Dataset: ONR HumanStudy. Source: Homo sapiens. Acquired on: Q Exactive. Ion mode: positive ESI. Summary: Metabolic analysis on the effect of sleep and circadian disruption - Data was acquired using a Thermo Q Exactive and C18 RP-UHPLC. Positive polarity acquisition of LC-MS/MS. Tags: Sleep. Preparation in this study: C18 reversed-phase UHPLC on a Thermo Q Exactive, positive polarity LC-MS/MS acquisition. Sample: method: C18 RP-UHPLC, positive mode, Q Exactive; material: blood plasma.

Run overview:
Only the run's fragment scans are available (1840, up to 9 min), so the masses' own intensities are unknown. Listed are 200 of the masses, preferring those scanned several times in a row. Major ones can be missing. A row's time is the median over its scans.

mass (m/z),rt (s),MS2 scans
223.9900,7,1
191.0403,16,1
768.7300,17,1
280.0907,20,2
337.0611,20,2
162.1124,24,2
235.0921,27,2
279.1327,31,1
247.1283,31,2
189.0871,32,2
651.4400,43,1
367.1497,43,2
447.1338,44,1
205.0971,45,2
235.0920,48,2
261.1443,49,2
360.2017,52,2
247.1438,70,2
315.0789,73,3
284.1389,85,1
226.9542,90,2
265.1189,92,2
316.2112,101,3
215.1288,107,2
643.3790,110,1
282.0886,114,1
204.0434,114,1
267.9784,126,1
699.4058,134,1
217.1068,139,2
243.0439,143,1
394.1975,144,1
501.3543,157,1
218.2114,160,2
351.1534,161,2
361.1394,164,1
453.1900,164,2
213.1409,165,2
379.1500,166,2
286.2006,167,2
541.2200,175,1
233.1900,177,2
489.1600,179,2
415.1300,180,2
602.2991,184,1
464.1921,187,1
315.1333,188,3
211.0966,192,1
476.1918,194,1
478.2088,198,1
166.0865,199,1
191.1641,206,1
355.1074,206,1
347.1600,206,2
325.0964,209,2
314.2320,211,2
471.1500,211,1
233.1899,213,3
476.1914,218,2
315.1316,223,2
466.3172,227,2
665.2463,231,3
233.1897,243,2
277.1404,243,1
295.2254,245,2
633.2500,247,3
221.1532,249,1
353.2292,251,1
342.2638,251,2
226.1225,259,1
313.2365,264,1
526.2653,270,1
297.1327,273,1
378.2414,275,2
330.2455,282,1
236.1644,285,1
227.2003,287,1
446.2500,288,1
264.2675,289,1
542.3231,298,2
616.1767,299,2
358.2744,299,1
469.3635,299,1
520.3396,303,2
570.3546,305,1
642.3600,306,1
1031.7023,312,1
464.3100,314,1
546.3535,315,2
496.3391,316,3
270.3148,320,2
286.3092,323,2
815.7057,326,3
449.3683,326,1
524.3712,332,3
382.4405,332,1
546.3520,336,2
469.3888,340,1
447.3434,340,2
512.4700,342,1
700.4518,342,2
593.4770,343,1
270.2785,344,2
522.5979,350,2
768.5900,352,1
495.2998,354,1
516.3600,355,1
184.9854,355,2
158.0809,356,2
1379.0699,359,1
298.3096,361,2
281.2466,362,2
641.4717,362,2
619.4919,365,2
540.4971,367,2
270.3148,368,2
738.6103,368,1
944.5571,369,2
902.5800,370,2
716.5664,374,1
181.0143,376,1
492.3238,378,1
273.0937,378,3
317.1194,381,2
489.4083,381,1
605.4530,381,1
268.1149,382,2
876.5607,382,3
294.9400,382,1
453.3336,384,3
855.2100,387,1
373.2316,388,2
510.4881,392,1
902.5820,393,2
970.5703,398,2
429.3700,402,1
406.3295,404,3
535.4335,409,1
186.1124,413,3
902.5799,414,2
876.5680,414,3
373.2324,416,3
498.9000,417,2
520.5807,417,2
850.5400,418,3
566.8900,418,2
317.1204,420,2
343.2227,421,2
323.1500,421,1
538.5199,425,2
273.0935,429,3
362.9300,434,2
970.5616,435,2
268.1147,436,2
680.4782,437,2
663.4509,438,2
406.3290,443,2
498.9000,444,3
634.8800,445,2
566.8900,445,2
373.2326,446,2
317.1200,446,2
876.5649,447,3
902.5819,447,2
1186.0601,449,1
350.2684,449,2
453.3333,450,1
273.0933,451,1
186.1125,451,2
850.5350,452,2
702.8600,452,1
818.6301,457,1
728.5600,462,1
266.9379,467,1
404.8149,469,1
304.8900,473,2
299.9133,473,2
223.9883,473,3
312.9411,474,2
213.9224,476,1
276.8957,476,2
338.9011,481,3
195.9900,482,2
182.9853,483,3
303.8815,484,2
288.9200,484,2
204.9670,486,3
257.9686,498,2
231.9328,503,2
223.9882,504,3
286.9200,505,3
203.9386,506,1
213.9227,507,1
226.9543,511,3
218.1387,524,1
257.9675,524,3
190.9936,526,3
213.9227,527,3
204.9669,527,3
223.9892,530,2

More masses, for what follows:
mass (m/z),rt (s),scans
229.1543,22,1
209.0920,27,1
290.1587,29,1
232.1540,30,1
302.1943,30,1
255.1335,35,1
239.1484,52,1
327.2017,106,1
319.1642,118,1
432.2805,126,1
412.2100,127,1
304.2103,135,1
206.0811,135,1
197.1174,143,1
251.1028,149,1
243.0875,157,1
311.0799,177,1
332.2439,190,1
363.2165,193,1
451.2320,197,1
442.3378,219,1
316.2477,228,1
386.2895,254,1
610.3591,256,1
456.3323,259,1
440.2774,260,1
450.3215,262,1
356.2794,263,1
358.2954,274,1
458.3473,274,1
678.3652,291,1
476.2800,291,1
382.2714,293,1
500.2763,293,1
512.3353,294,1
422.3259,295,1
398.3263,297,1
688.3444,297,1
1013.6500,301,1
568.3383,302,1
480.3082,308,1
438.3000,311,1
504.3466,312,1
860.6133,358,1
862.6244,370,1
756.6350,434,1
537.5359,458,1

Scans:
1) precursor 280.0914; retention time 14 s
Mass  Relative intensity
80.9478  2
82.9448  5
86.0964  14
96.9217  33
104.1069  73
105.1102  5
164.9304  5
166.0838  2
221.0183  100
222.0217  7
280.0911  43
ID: Best structure, with high confidence: Glycero-3-phosphocholine, C[N+](C)(C)CCOP(=O)([O-])OCC(O)CO (C8H20NO6P, [M+Na]+).
Ranked candidates for C8H20NO6P [M+Na]+:
  Glycero-3-phosphocholine, C[N+](C)(C)CCOP(=O)([O-])OCC(O)CO 0.95
  not listed 0.05
Assigned peaks:
  86.0964 C5H12N+
  104.1069 C5H14NO+ choline
  221.0183 C5H11NaO6P+ (*CCOP(=O)([O-])OCC(O)CO)
  280.0911 C8H20NNaO6P+ (precursor)

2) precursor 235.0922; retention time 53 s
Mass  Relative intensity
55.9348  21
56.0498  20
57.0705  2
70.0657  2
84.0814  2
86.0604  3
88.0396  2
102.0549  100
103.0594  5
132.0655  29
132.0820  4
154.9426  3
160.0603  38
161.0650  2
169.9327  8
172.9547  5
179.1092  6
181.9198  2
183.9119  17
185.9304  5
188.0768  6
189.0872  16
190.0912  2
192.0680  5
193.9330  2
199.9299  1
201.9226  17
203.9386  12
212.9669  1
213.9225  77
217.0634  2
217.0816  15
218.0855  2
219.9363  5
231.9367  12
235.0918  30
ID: Likely Ethylenediaminetriacetic acid, O=C(O)CNCCN(CC(=O)O)CC(=O)O (C8H14N2O6, [M+H]+). Likely class: Carboxylic acids and derivatives.
Ranked candidates for C8H14N2O6 [M+H]+:
  Ethylenediaminetriacetic acid, O=C(O)CNCCN(CC(=O)O)CC(=O)O 0.72
  not listed 0.28
Assigned peaks:
  56.0498 C3H6N+
  102.0549 C4H8NO2+ (*CCNCC(=O)O)
  132.0655 C5H10NO3+
  160.0603 C6H10NO4+ (*CCN(CC(=O)O)CC(=O)O)
  189.0872 C7H13N2O4+
  217.0816 C8H13N2O5+
  235.0918 C8H15N2O6+ (precursor)

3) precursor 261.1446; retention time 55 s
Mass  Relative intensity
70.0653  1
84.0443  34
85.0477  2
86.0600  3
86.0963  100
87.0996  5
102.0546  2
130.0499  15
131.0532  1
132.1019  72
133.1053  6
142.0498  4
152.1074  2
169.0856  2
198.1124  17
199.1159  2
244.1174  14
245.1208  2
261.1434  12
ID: [M+H]+, C11H20N2O5, CC(C)CC(N=C(O)CCC(N)C(=O)O)C(=O)O, gamma-Glutamylleucine [level 2] A positional isomer or stereoisomer could give the same spectrum.
Assigned peaks:
  84.0443 C4H6NO+
  86.0600 C4H8NO+
  86.0963 C5H12N+
  102.0546 C4H8NO2+
  130.0499 C5H8NO3+
  132.1019 C6H14NO2+
  142.0498 C6H8NO3+
  152.1074 C9H14NO+
  169.0856 C9H13O3+
  198.1124 C10H16NO3+
  244.1174 C11H18NO5+
  261.1434 C11H21N2O5+ (precursor)

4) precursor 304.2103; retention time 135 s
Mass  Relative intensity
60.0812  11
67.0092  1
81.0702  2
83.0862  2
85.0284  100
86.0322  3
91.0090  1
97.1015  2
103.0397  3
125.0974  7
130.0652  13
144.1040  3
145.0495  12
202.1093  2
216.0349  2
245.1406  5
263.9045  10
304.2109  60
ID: Lipid: CAR 8:0;O (C15H29NO5, [M+H]+).
Assigned peaks:
  60.0812 C3H10N+
  85.0284 C4H5O2+
  130.0652 C9H8N+
  145.0495 C6H9O4+
  304.2109 C15H30NO5+ (precursor)

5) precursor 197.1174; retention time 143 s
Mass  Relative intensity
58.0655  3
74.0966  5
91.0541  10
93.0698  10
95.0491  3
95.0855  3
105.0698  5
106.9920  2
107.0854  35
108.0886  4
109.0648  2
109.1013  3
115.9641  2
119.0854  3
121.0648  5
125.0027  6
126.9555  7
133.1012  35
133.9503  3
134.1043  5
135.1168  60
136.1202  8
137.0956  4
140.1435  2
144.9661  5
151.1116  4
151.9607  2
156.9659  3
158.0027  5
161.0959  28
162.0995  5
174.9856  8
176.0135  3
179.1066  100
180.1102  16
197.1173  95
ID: [M+H]+, C11H16O3, CC1(C)CC(O)CC2(C)OC(=O)C=C12, Loliolide [level 2].
Assigned peaks:
  91.0541 C7H7+
  93.0698 C7H9+
  95.0491 C6H7O+
  95.0855 C7H11+
  105.0698 C8H9+
  107.0854 C8H11+
  109.0648 C7H9O+
  109.1013 C8H13+
  119.0854 C9H11+
  121.0648 C8H9O+
  133.1012 C10H13+
  135.1168 C10H15+
  137.0956 C9H13O+
  151.1116 C10H15O+
  161.0959 C11H13O+
  179.1066 C11H15O2+
  197.1173 C11H17O3+ (precursor)

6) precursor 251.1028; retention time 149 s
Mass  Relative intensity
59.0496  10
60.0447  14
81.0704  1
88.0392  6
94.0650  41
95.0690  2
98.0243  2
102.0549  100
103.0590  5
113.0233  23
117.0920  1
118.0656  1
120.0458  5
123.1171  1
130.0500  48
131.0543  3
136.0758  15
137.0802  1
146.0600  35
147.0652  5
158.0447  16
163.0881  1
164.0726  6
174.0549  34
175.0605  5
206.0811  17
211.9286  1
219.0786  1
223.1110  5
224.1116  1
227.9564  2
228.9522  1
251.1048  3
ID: [M+H]+ of C12H14N2O4; a weak lead is methyl 4-(2-aminophenyl)-2-formamido-4-oxobutanoate, COC(=O)C(CC(=O)c1ccccc1N)NC=O or something close to it. Likely class: Carboxylic acids and derivatives.
Ranked candidates for C12H14N2O4 [M+H]+:
  methyl 4-(2-aminophenyl)-2-formamido-4-oxobutanoate, COC(=O)C(CC(=O)c1ccccc1N)NC=O 0.34
  not listed 0.66
Assigned peaks:
  59.0496 C3H7O+
  60.0447 C2H6NO+
  88.0392 C3H6NO2+
  94.0650 C6H8N+
  102.0549 C4H8NO2+
  113.0233 C5H5O3+
  130.0500 C5H8NO3+
  136.0758 C8H10NO+
  146.0600 C9H8NO+
  158.0447 C6H8NO4+
  174.0549 C10H8NO2+
  206.0811 C11H12NO3+
  251.1048 C12H15N2O4+ (precursor)

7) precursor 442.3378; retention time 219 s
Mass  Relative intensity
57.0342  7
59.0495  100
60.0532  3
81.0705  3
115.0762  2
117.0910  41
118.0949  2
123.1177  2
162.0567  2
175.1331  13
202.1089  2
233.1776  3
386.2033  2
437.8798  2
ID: Likely PPG (7), CC(O)COC(C)COC(C)COC(C)COC(C)COC(C)COC(C)CO (C21H44O8, [M+NH4]+).
Ranked candidates for C21H44O8 [M+NH4]+:
  PPG (7), CC(O)COC(C)COC(C)COC(C)COC(C)COC(C)COC(C)CO 0.85
  CC(O)COCC(C)OCC(C)OCC(C)OCC(C)OCC(C)OCC(C)O 0.03
  not listed 0.12
Assigned peaks:
  57.0342 C3H5O+
  59.0495 C3H7O+
  117.0910 C6H13O2+
  175.1331 C9H19O3+

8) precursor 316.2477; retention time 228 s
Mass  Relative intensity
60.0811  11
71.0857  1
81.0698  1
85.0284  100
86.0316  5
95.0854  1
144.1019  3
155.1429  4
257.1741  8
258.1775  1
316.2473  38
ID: C17H33NO4, seen as [M+H]+: CAR 10:0. Branching and the place of the chain on the backbone are not determined.
Assigned peaks:
  60.0811 C3H10N+
  71.0857 C5H11+
  81.0698 C6H9+
  85.0284 C4H5O2+
  95.0854 C7H11+
  144.1019 C7H14NO2+
  155.1429 C10H19O+
  257.1741 C14H25O4+
  316.2473 C17H34NO4+ (precursor)

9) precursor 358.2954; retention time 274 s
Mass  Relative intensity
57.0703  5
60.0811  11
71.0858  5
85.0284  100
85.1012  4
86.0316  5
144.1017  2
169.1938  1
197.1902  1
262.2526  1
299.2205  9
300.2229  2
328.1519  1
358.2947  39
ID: Lipid: CAR 13:0 (C20H39NO4, [M+H]+).
Assigned peaks:
  57.0703 C4H9+
  60.0811 C3H10N+
  71.0858 C5H11+
  85.0284 C4H5O2+
  85.1012 C6H13+
  299.2205 C17H31O4+
  358.2947 C20H40NO4+ (precursor)

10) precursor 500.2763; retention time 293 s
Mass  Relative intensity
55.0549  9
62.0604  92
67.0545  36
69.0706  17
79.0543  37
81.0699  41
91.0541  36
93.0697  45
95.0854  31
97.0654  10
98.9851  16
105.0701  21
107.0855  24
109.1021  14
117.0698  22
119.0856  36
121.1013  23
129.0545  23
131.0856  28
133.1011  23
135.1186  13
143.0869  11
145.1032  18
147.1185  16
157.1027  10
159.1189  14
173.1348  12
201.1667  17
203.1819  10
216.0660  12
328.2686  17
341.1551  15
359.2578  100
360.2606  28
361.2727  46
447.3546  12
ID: Fragments are those of a lysophosphatidylethanolamine. Mass fits LPE 20:5, C25H42NO7P, as [M+H]+.
Assigned peaks:
  55.0549 C4H7+
  62.0604 C2H8NO+
  67.0545 C5H7+
  69.0706 C5H9+
  79.0543 C6H7+
  81.0699 C6H9+
  91.0541 C7H7+
  93.0697 C7H9+
  95.0854 C7H11+
  97.0654 C6H9O+
  98.9851 H4O4P+
  105.0701 C8H9+
  107.0855 C8H11+
  109.1021 C8H13+
  117.0698 C9H9+
  119.0856 C9H11+
  121.1013 C9H13+
  129.0545 C6H9O3+
  131.0856 C10H11+
  133.1011 C10H13+
  216.0660 C12H10NO3+
  359.2578 C23H35O3+
  361.2727 C23H37O3+

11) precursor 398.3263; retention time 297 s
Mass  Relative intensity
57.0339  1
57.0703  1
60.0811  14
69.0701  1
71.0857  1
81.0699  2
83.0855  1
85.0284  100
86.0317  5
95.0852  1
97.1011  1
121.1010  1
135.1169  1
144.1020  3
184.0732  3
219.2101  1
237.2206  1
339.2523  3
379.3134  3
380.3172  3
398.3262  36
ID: [M+H]+ of CAR 16:1, C23H43NO4 (rule-based lipid annotation).
Assigned peaks:
  60.0811 C3H10N+
  85.0284 C4H5O2+
  398.3262 C23H44NO4+ (precursor)

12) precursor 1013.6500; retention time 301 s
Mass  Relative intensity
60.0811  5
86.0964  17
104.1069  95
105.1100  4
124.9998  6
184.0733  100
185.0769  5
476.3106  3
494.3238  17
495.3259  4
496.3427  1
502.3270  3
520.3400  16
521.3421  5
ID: Likely the lipid LPC 16:0 (C24H50NO7P, [2M+Na]+). This ion alone may not settle the call.
Assigned peaks:
  60.0811 C3H10N+
  86.0964 C5H12N+
  104.1069 C5H14NO+

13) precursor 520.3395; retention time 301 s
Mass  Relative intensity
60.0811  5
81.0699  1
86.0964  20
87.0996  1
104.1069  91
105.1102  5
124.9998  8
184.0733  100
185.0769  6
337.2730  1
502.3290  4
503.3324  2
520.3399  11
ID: lysophosphatidylcholine; LPC 18:2; C26H50NO7P; [M+H]+.
Assigned peaks:
  60.0811 C3H10N+
  86.0964 C5H12N+
  104.1069 C5H14NO+
  124.9998 C2H6O4P+
  184.0733 C5H15NO4P+
  520.3399 C26H51NO7P+ (precursor)

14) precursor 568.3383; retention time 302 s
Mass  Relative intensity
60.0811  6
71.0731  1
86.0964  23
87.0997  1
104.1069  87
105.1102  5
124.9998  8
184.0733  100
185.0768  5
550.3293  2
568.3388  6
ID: Level 3: LPC 22:6 | C30H50NO7P | [M+H]+.
Assigned peaks:
  60.0811 C3H10N+
  86.0964 C5H12N+
  104.1069 C5H14NO+
  124.9998 C2H6O4P+
  184.0733 C5H15NO4P+
  568.3388 C30H51NO7P+ (precursor)

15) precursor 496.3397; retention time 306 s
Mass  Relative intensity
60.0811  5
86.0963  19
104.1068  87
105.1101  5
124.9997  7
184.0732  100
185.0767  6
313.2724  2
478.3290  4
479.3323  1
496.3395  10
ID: Fragments are those of a lysophosphatidylcholine. Mass fits LPC 16:0, C24H50NO7P, as [M+H]+.
Assigned peaks:
  60.0811 C3H10N+
  86.0963 C5H12N+
  104.1068 C5H14NO+
  124.9997 C2H6O4P+
  184.0732 C5H15NO4P+
  496.3395 C24H51NO7P+ (precursor)

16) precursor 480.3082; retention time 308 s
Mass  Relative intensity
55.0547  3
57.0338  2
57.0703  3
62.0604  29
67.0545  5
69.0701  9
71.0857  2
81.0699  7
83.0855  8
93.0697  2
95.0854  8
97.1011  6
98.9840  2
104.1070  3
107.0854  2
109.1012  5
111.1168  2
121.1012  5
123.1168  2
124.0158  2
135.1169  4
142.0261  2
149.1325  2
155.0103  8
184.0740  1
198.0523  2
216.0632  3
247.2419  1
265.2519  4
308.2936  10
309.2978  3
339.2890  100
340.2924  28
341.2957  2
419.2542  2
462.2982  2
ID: Fragments are those of a lysophosphatidylethanolamine. Mass fits LPE 18:1, C23H46NO7P, as [M+H]+.
Assigned peaks:
  62.0604 C2H8NO+
  67.0545 C5H7+
  69.0701 C5H9+
  81.0699 C6H9+
  83.0855 C6H11+
  95.0854 C7H11+
  97.1011 C7H13+
  109.1012 C8H13+
  121.1012 C9H13+
  155.0103 C3H8O5P+
  308.2936 C20H38NO+
  339.2890 C21H39O3+

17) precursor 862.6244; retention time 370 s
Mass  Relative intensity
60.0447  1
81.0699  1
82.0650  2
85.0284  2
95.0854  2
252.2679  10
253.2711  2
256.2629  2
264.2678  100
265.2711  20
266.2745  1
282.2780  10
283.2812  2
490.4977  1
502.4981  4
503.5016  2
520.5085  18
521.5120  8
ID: [M+H]+ of Hex2Cer 18:1;O2/16:0, C46H87NO13; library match, given at the level the spectrum supports.
Assigned peaks:
  82.0650 C5H8N+
  85.0284 C4H5O2+
  95.0854 C7H11+
  252.2679 C17H34N+
  256.2629 C16H34NO+
  264.2678 C18H34N+
  282.2780 C18H36NO+
  490.4977 C33H64NO+
  502.4981 C34H64NO+
  520.5085 C34H66NO2+

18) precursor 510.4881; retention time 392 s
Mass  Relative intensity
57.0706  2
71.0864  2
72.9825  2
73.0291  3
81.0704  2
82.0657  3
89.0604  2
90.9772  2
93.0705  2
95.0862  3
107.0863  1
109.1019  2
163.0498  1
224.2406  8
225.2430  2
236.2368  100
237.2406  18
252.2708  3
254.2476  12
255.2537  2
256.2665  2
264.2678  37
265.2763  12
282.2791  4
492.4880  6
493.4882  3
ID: Level 3: Cer 32:1;O2 | C32H63NO3 | [M+H]+.
Assigned peaks:
  236.2368 C16H30N+
  254.2476 C16H32NO+
  264.2678 C18H34N+

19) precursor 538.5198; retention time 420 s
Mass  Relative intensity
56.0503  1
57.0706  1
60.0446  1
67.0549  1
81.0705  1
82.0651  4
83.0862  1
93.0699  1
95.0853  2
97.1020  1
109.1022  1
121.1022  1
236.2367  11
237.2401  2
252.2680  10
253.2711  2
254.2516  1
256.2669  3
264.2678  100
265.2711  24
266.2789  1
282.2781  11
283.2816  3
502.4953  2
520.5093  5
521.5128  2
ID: Level 3: Cer 18:1;O2/16:0 | C34H67NO3 | [M+H]+.
Assigned peaks:
  82.0651 C5H8N+
  236.2367 C16H30N+
  252.2680 C17H34N+
  264.2678 C18H34N+
  282.2781 C18H36NO+
  520.5093 C34H66NO2+

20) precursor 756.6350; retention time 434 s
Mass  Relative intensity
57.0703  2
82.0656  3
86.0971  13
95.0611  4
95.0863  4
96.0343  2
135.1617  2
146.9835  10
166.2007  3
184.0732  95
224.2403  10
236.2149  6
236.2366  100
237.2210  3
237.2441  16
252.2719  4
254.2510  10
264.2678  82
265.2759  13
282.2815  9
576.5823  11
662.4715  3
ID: Lipid: HexCer 38:1;O2 (C44H85NO8, [M+H]+).
Assigned peaks:
  236.2366 C16H30N+
  264.2678 C18H34N+

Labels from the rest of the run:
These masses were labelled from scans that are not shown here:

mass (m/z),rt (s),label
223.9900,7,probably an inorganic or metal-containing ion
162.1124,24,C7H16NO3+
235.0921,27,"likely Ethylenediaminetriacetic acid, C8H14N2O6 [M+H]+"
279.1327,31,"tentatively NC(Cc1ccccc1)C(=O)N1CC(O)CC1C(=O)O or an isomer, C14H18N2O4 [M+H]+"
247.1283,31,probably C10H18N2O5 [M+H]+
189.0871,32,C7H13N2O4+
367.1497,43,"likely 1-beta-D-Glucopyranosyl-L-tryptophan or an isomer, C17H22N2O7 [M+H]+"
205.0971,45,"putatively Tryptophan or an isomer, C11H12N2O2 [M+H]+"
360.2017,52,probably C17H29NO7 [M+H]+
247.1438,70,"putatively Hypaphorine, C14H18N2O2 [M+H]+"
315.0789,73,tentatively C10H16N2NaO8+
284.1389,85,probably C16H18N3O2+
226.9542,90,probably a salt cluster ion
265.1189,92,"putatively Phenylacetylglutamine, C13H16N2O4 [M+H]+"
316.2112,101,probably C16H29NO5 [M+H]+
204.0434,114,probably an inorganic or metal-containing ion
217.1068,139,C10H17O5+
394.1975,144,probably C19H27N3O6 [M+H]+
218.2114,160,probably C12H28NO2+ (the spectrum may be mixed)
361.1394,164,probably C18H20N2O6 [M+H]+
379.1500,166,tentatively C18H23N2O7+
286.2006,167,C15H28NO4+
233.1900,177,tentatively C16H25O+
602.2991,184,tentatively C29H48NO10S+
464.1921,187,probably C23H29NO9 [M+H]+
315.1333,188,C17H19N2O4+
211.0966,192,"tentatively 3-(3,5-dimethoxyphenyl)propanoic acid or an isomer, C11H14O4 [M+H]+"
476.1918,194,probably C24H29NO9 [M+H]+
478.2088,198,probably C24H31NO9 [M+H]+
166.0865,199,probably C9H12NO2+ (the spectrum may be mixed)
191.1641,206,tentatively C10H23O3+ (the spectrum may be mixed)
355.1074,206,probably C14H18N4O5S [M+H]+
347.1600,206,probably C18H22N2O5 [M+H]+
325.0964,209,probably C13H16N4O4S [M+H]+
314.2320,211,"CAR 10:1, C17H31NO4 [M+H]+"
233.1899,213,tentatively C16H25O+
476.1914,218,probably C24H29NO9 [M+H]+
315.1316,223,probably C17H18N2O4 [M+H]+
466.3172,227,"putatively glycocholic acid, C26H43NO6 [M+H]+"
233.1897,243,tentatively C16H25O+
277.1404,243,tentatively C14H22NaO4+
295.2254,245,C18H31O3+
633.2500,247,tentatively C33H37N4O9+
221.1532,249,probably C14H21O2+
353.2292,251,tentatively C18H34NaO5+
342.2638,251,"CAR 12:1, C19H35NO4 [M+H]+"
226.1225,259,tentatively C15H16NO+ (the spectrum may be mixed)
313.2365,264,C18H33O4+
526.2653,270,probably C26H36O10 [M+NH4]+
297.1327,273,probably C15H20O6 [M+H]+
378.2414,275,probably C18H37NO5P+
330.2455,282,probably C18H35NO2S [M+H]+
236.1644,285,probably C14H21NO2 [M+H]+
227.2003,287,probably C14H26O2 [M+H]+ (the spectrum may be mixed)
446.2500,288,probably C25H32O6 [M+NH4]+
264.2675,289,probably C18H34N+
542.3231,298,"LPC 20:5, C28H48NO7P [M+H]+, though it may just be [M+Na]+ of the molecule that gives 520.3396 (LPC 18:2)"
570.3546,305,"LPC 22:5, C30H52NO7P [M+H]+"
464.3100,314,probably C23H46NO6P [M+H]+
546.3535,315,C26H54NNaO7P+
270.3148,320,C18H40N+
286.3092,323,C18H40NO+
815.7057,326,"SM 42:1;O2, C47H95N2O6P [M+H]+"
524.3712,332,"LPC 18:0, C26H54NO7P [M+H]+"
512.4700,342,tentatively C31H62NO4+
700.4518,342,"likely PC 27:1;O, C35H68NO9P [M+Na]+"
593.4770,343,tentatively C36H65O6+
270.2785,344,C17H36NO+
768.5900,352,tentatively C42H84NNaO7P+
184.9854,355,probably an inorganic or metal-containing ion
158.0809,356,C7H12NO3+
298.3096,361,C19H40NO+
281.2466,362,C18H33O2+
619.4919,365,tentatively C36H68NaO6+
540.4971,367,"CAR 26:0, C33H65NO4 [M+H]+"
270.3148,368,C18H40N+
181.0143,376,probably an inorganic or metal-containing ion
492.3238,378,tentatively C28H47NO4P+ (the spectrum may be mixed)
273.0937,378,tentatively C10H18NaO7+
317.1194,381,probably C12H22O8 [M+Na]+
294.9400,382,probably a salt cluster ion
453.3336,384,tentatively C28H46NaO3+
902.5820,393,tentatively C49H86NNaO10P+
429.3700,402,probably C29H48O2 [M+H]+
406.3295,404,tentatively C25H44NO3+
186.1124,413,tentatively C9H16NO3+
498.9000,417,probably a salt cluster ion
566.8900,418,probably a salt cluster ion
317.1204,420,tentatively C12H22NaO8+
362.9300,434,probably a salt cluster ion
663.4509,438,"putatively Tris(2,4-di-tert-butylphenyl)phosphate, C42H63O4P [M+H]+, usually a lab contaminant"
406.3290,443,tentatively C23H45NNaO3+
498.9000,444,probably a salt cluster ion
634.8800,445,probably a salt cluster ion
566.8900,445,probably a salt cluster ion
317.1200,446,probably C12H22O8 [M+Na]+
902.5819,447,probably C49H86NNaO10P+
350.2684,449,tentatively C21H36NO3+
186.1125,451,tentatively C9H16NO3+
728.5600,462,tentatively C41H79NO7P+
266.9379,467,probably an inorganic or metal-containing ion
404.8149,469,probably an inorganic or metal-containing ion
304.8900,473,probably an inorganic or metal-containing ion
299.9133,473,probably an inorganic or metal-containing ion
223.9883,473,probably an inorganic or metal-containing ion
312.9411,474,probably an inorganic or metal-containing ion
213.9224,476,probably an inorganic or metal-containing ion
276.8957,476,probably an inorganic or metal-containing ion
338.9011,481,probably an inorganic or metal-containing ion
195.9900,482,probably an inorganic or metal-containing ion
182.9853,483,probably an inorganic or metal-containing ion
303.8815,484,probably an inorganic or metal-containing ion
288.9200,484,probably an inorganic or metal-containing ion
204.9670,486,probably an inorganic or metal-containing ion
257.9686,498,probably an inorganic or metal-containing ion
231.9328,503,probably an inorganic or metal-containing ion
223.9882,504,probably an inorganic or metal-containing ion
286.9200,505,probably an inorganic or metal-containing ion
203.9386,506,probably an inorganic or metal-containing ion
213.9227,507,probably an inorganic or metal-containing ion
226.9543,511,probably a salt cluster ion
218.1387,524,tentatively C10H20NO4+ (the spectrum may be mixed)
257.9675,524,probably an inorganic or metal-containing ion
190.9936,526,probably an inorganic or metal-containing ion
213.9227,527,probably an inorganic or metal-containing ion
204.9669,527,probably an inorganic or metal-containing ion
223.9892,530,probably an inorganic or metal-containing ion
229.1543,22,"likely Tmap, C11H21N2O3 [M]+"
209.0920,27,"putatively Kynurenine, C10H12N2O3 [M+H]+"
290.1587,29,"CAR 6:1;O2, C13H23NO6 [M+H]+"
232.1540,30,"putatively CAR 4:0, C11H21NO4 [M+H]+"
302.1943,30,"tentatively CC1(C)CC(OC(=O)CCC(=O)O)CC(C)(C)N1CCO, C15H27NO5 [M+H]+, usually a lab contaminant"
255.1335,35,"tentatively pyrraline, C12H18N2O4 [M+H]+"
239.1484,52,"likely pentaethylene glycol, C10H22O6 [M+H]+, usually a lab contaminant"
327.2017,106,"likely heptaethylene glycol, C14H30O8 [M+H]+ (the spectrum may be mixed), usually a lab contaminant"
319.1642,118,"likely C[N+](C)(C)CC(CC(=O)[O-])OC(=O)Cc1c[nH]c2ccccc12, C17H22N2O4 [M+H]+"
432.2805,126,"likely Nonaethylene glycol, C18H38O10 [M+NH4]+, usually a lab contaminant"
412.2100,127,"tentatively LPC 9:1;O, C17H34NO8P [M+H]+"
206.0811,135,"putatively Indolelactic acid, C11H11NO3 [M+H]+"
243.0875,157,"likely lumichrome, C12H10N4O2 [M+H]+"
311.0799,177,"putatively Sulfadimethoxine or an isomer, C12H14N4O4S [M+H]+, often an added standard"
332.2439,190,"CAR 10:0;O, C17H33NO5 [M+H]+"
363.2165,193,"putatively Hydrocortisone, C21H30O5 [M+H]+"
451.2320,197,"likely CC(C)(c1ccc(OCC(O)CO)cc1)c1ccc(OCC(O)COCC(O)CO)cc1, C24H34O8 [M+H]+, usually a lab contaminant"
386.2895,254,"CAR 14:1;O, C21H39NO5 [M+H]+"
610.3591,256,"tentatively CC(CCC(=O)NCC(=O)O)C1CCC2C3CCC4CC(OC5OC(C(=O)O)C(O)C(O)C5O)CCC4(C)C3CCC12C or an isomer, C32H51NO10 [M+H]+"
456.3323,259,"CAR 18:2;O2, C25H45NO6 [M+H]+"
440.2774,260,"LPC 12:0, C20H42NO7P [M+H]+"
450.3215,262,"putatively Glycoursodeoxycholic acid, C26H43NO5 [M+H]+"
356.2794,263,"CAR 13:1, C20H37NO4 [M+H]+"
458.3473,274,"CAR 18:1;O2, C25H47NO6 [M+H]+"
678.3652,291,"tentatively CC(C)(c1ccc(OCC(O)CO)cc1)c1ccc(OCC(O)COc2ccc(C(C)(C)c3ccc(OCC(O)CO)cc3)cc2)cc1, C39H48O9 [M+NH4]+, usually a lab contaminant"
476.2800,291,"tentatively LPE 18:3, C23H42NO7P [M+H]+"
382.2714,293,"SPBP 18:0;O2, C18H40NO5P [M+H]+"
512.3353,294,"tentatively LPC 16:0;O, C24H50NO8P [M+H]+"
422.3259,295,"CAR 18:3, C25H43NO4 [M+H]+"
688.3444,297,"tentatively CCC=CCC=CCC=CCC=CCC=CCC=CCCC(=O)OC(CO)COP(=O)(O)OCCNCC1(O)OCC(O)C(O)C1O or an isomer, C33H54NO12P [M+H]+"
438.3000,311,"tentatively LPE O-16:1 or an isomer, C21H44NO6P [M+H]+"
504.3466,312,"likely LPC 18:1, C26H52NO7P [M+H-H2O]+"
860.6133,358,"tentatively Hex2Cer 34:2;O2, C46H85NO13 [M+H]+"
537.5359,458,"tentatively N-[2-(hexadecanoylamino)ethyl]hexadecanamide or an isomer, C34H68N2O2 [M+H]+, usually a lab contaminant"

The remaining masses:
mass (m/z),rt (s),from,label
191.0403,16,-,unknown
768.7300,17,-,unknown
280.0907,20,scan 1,"Glycero-3-phosphocholine, C8H20NO6P [M+Na]+"
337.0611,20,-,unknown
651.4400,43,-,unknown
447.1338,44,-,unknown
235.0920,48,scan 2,"likely Ethylenediaminetriacetic acid, C8H14N2O6 [M+H]+"
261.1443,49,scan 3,"putatively gamma-Glutamylleucine or an isomer, C11H20N2O5 [M+H]+"
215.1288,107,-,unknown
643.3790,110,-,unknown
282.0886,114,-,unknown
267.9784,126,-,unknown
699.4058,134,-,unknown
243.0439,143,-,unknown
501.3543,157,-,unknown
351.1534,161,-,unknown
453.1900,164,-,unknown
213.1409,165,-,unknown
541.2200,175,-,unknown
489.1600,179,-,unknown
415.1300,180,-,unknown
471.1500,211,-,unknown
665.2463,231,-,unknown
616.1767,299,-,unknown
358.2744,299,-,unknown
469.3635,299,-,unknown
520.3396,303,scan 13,"LPC 18:2, C26H50NO7P [M+H]+"
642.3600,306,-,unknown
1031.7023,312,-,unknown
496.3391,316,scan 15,"LPC 16:0, C24H50NO7P [M+H]+"
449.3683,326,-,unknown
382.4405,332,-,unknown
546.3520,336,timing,probably [M+Na]+ of the molecule that gives 524.3712 (LPC 18:0)
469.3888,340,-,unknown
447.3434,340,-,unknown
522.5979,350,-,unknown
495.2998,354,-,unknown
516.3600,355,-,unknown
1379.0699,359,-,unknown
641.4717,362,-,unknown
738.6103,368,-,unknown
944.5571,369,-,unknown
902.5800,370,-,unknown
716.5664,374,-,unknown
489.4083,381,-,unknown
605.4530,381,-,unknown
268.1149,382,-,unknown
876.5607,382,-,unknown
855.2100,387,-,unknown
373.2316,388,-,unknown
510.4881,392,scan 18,"Cer 32:1;O2, C32H63NO3 [M+H]+"
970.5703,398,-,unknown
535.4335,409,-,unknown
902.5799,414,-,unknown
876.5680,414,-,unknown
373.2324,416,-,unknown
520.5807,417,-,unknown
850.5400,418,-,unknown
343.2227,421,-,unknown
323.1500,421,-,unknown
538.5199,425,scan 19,"Cer 18:1;O2/16:0, C34H67NO3 [M+H]+"
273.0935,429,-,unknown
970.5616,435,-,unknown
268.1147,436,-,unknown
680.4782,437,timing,"probably [M+NH4]+ of the molecule that gives 663.4509 (putatively Tris(2,4-di-tert-butylphenyl)phosphate), usually a lab contaminant"
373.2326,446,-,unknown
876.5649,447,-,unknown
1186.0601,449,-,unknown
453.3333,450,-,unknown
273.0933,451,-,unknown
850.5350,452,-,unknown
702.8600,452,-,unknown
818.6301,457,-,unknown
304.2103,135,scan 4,"CAR 8:0;O, C15H29NO5 [M+H]+"
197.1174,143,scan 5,"putatively Loliolide, C11H16O3 [M+H]+"
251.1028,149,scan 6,"tentatively methyl 4-(2-aminophenyl)-2-formamido-4-oxobutanoate or an isomer, C12H14N2O4 [M+H]+"
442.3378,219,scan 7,"likely PPG (7), C21H44O8 [M+NH4]+, usually a lab contaminant"
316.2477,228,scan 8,"putatively CAR 10:0, C17H33NO4 [M+H]+"
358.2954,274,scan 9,"CAR 13:0, C20H39NO4 [M+H]+"
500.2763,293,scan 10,"LPE 20:5, C25H42NO7P [M+H]+"
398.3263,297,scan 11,"CAR 16:1, C23H43NO4 [M+H]+"
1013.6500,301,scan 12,"likely LPC 16:0, C24H50NO7P [2M+Na]+"
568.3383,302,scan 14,"LPC 22:6, C30H50NO7P [M+H]+"
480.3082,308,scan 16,"LPE 18:1, C23H46NO7P [M+H]+"
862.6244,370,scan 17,"putatively Hex2Cer 18:1;O2/16:0, C46H87NO13 [M+H]+"
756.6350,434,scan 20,"HexCer 38:1;O2, C44H85NO8 [M+H]+"

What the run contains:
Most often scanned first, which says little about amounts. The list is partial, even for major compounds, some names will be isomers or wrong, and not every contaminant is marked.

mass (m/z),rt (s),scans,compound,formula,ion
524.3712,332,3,LPC 18:0,C26H54NO7P,[M+H]+
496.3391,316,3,LPC 16:0,C24H50NO7P,[M+H]+
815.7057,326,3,SM 42:1;O2,C47H95N2O6P,[M+H]+
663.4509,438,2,"putatively Tris(2,4-di-tert-butylphenyl)phosphate, usually a lab contaminant",C42H63O4P,[M+H]+
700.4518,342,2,likely PC 27:1;O,C35H68NO9P,[M+Na]+
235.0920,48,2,likely Ethylenediaminetriacetic acid,C8H14N2O6,[M+H]+
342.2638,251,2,CAR 12:1,C19H35NO4,[M+H]+
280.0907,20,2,Glycero-3-phosphocholine,C8H20NO6P,[M+Na]+
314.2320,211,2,CAR 10:1,C17H31NO4,[M+H]+
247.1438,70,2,putatively Hypaphorine,C14H18N2O2,[M+H]+
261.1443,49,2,putatively gamma-Glutamylleucine or an isomer,C11H20N2O5,[M+H]+
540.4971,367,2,CAR 26:0,C33H65NO4,[M+H]+
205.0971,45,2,putatively Tryptophan or an isomer,C11H12N2O2,[M+H]+
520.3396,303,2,LPC 18:2,C26H50NO7P,[M+H]+
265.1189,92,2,putatively Phenylacetylglutamine,C13H16N2O4,[M+H]+
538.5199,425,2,Cer 18:1;O2/16:0,C34H67NO3,[M+H]+
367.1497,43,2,likely 1-beta-D-Glucopyranosyl-L-tryptophan or an isomer,C17H22N2O7,[M+H]+
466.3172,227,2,putatively glycocholic acid,C26H43NO6,[M+H]+
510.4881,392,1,Cer 32:1;O2,C32H63NO3,[M+H]+
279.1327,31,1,tentatively NC(Cc1ccccc1)C(=O)N1CC(O)CC1C(=O)O or an isomer,C14H18N2O4,[M+H]+
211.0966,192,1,"tentatively 3-(3,5-dimethoxyphenyl)propanoic acid or an isomer",C11H14O4,[M+H]+
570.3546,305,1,LPC 22:5,C30H52NO7P,[M+H]+
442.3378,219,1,"likely PPG (7), usually a lab contaminant",C21H44O8,[M+NH4]+
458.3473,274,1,CAR 18:1;O2,C25H47NO6,[M+H]+
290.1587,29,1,CAR 6:1;O2,C13H23NO6,[M+H]+
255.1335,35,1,tentatively pyrraline,C12H18N2O4,[M+H]+
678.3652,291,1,"tentatively CC(C)(c1ccc(OCC(O)CO)cc1)c1ccc(OCC(O)COc2ccc(C(C)(C)c3ccc(OCC(O)CO)cc3)cc2)cc1, usually a lab contaminant",C39H48O9,[M+NH4]+
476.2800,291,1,tentatively LPE 18:3,C23H42NO7P,[M+H]+
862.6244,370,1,putatively Hex2Cer 18:1;O2/16:0,C46H87NO13,[M+H]+
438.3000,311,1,tentatively LPE O-16:1 or an isomer,C21H44NO6P,[M+H]+
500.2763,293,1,LPE 20:5,C25H42NO7P,[M+H]+
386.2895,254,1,CAR 14:1;O,C21H39NO5,[M+H]+
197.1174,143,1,putatively Loliolide,C11H16O3,[M+H]+
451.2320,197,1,"likely CC(C)(c1ccc(OCC(O)CO)cc1)c1ccc(OCC(O)COCC(O)CO)cc1, usually a lab contaminant",C24H34O8,[M+H]+
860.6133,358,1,tentatively Hex2Cer 34:2;O2,C46H85NO13,[M+H]+
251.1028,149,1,tentatively methyl 4-(2-aminophenyl)-2-formamido-4-oxobutanoate or an isomer,C12H14N2O4,[M+H]+
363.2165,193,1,putatively Hydrocortisone,C21H30O5,[M+H]+
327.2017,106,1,"likely heptaethylene glycol (the spectrum may be mixed), usually a lab contaminant",C14H30O8,[M+H]+
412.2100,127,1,tentatively LPC 9:1;O,C17H34NO8P,[M+H]+
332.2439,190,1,CAR 10:0;O,C17H33NO5,[M+H]+
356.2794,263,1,CAR 13:1,C20H37NO4,[M+H]+
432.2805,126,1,"likely Nonaethylene glycol, usually a lab contaminant",C18H38O10,[M+NH4]+
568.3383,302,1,LPC 22:6,C30H50NO7P,[M+H]+
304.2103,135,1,CAR 8:0;O,C15H29NO5,[M+H]+
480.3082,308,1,LPE 18:1,C23H46NO7P,[M+H]+
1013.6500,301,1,likely LPC 16:0,C24H50NO7P,[2M+Na]+
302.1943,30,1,"tentatively CC1(C)CC(OC(=O)CCC(=O)O)CC(C)(C)N1CCO, usually a lab contaminant",C15H27NO5,[M+H]+
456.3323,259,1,CAR 18:2;O2,C25H45NO6,[M+H]+
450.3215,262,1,putatively Glycoursodeoxycholic acid,C26H43NO5,[M+H]+
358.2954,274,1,CAR 13:0,C20H39NO4,[M+H]+
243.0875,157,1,likely lumichrome,C12H10N4O2,[M+H]+
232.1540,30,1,putatively CAR 4:0,C11H21NO4,[M+H]+
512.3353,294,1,tentatively LPC 16:0;O,C24H50NO8P,[M+H]+
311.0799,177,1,"putatively Sulfadimethoxine or an isomer, often an added standard",C12H14N4O4S,[M+H]+
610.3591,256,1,tentatively CC(CCC(=O)NCC(=O)O)C1CCC2C3CCC4CC(OC5OC(C(=O)O)C(O)C(O)C5O)CCC4(C)C3CCC12C or an isomer,C32H51NO10,[M+H]+
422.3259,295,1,CAR 18:3,C25H43NO4,[M+H]+
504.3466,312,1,likely LPC 18:1,C26H52NO7P,[M+H-H2O]+
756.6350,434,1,HexCer 38:1;O2,C44H85NO8,[M+H]+
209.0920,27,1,putatively Kynurenine,C10H12N2O3,[M+H]+
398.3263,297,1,CAR 16:1,C23H43NO4,[M+H]+
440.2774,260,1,LPC 12:0,C20H42NO7P,[M+H]+
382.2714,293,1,SPBP 18:0;O2,C18H40NO5P,[M+H]+
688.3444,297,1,tentatively CCC=CCC=CCC=CCC=CCC=CCC=CCCC(=O)OC(CO)COP(=O)(O)OCCNCC1(O)OCC(O)C(O)C1O or an isomer,C33H54NO12P,[M+H]+
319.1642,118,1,likely C[N+](C)(C)CC(CC(=O)[O-])OC(=O)Cc1c[nH]c2ccccc12,C17H22N2O4,[M+H]+
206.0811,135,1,putatively Indolelactic acid,C11H11NO3,[M+H]+
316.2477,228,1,putatively CAR 10:0,C17H33NO4,[M+H]+
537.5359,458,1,"tentatively N-[2-(hexadecanoylamino)ethyl]hexadecanamide or an isomer, usually a lab contaminant",C34H68N2O2,[M+H]+
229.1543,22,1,likely Tmap,C11H21N2O3,[M]+
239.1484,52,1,"likely pentaethylene glycol, usually a lab contaminant",C10H22O6,[M+H]+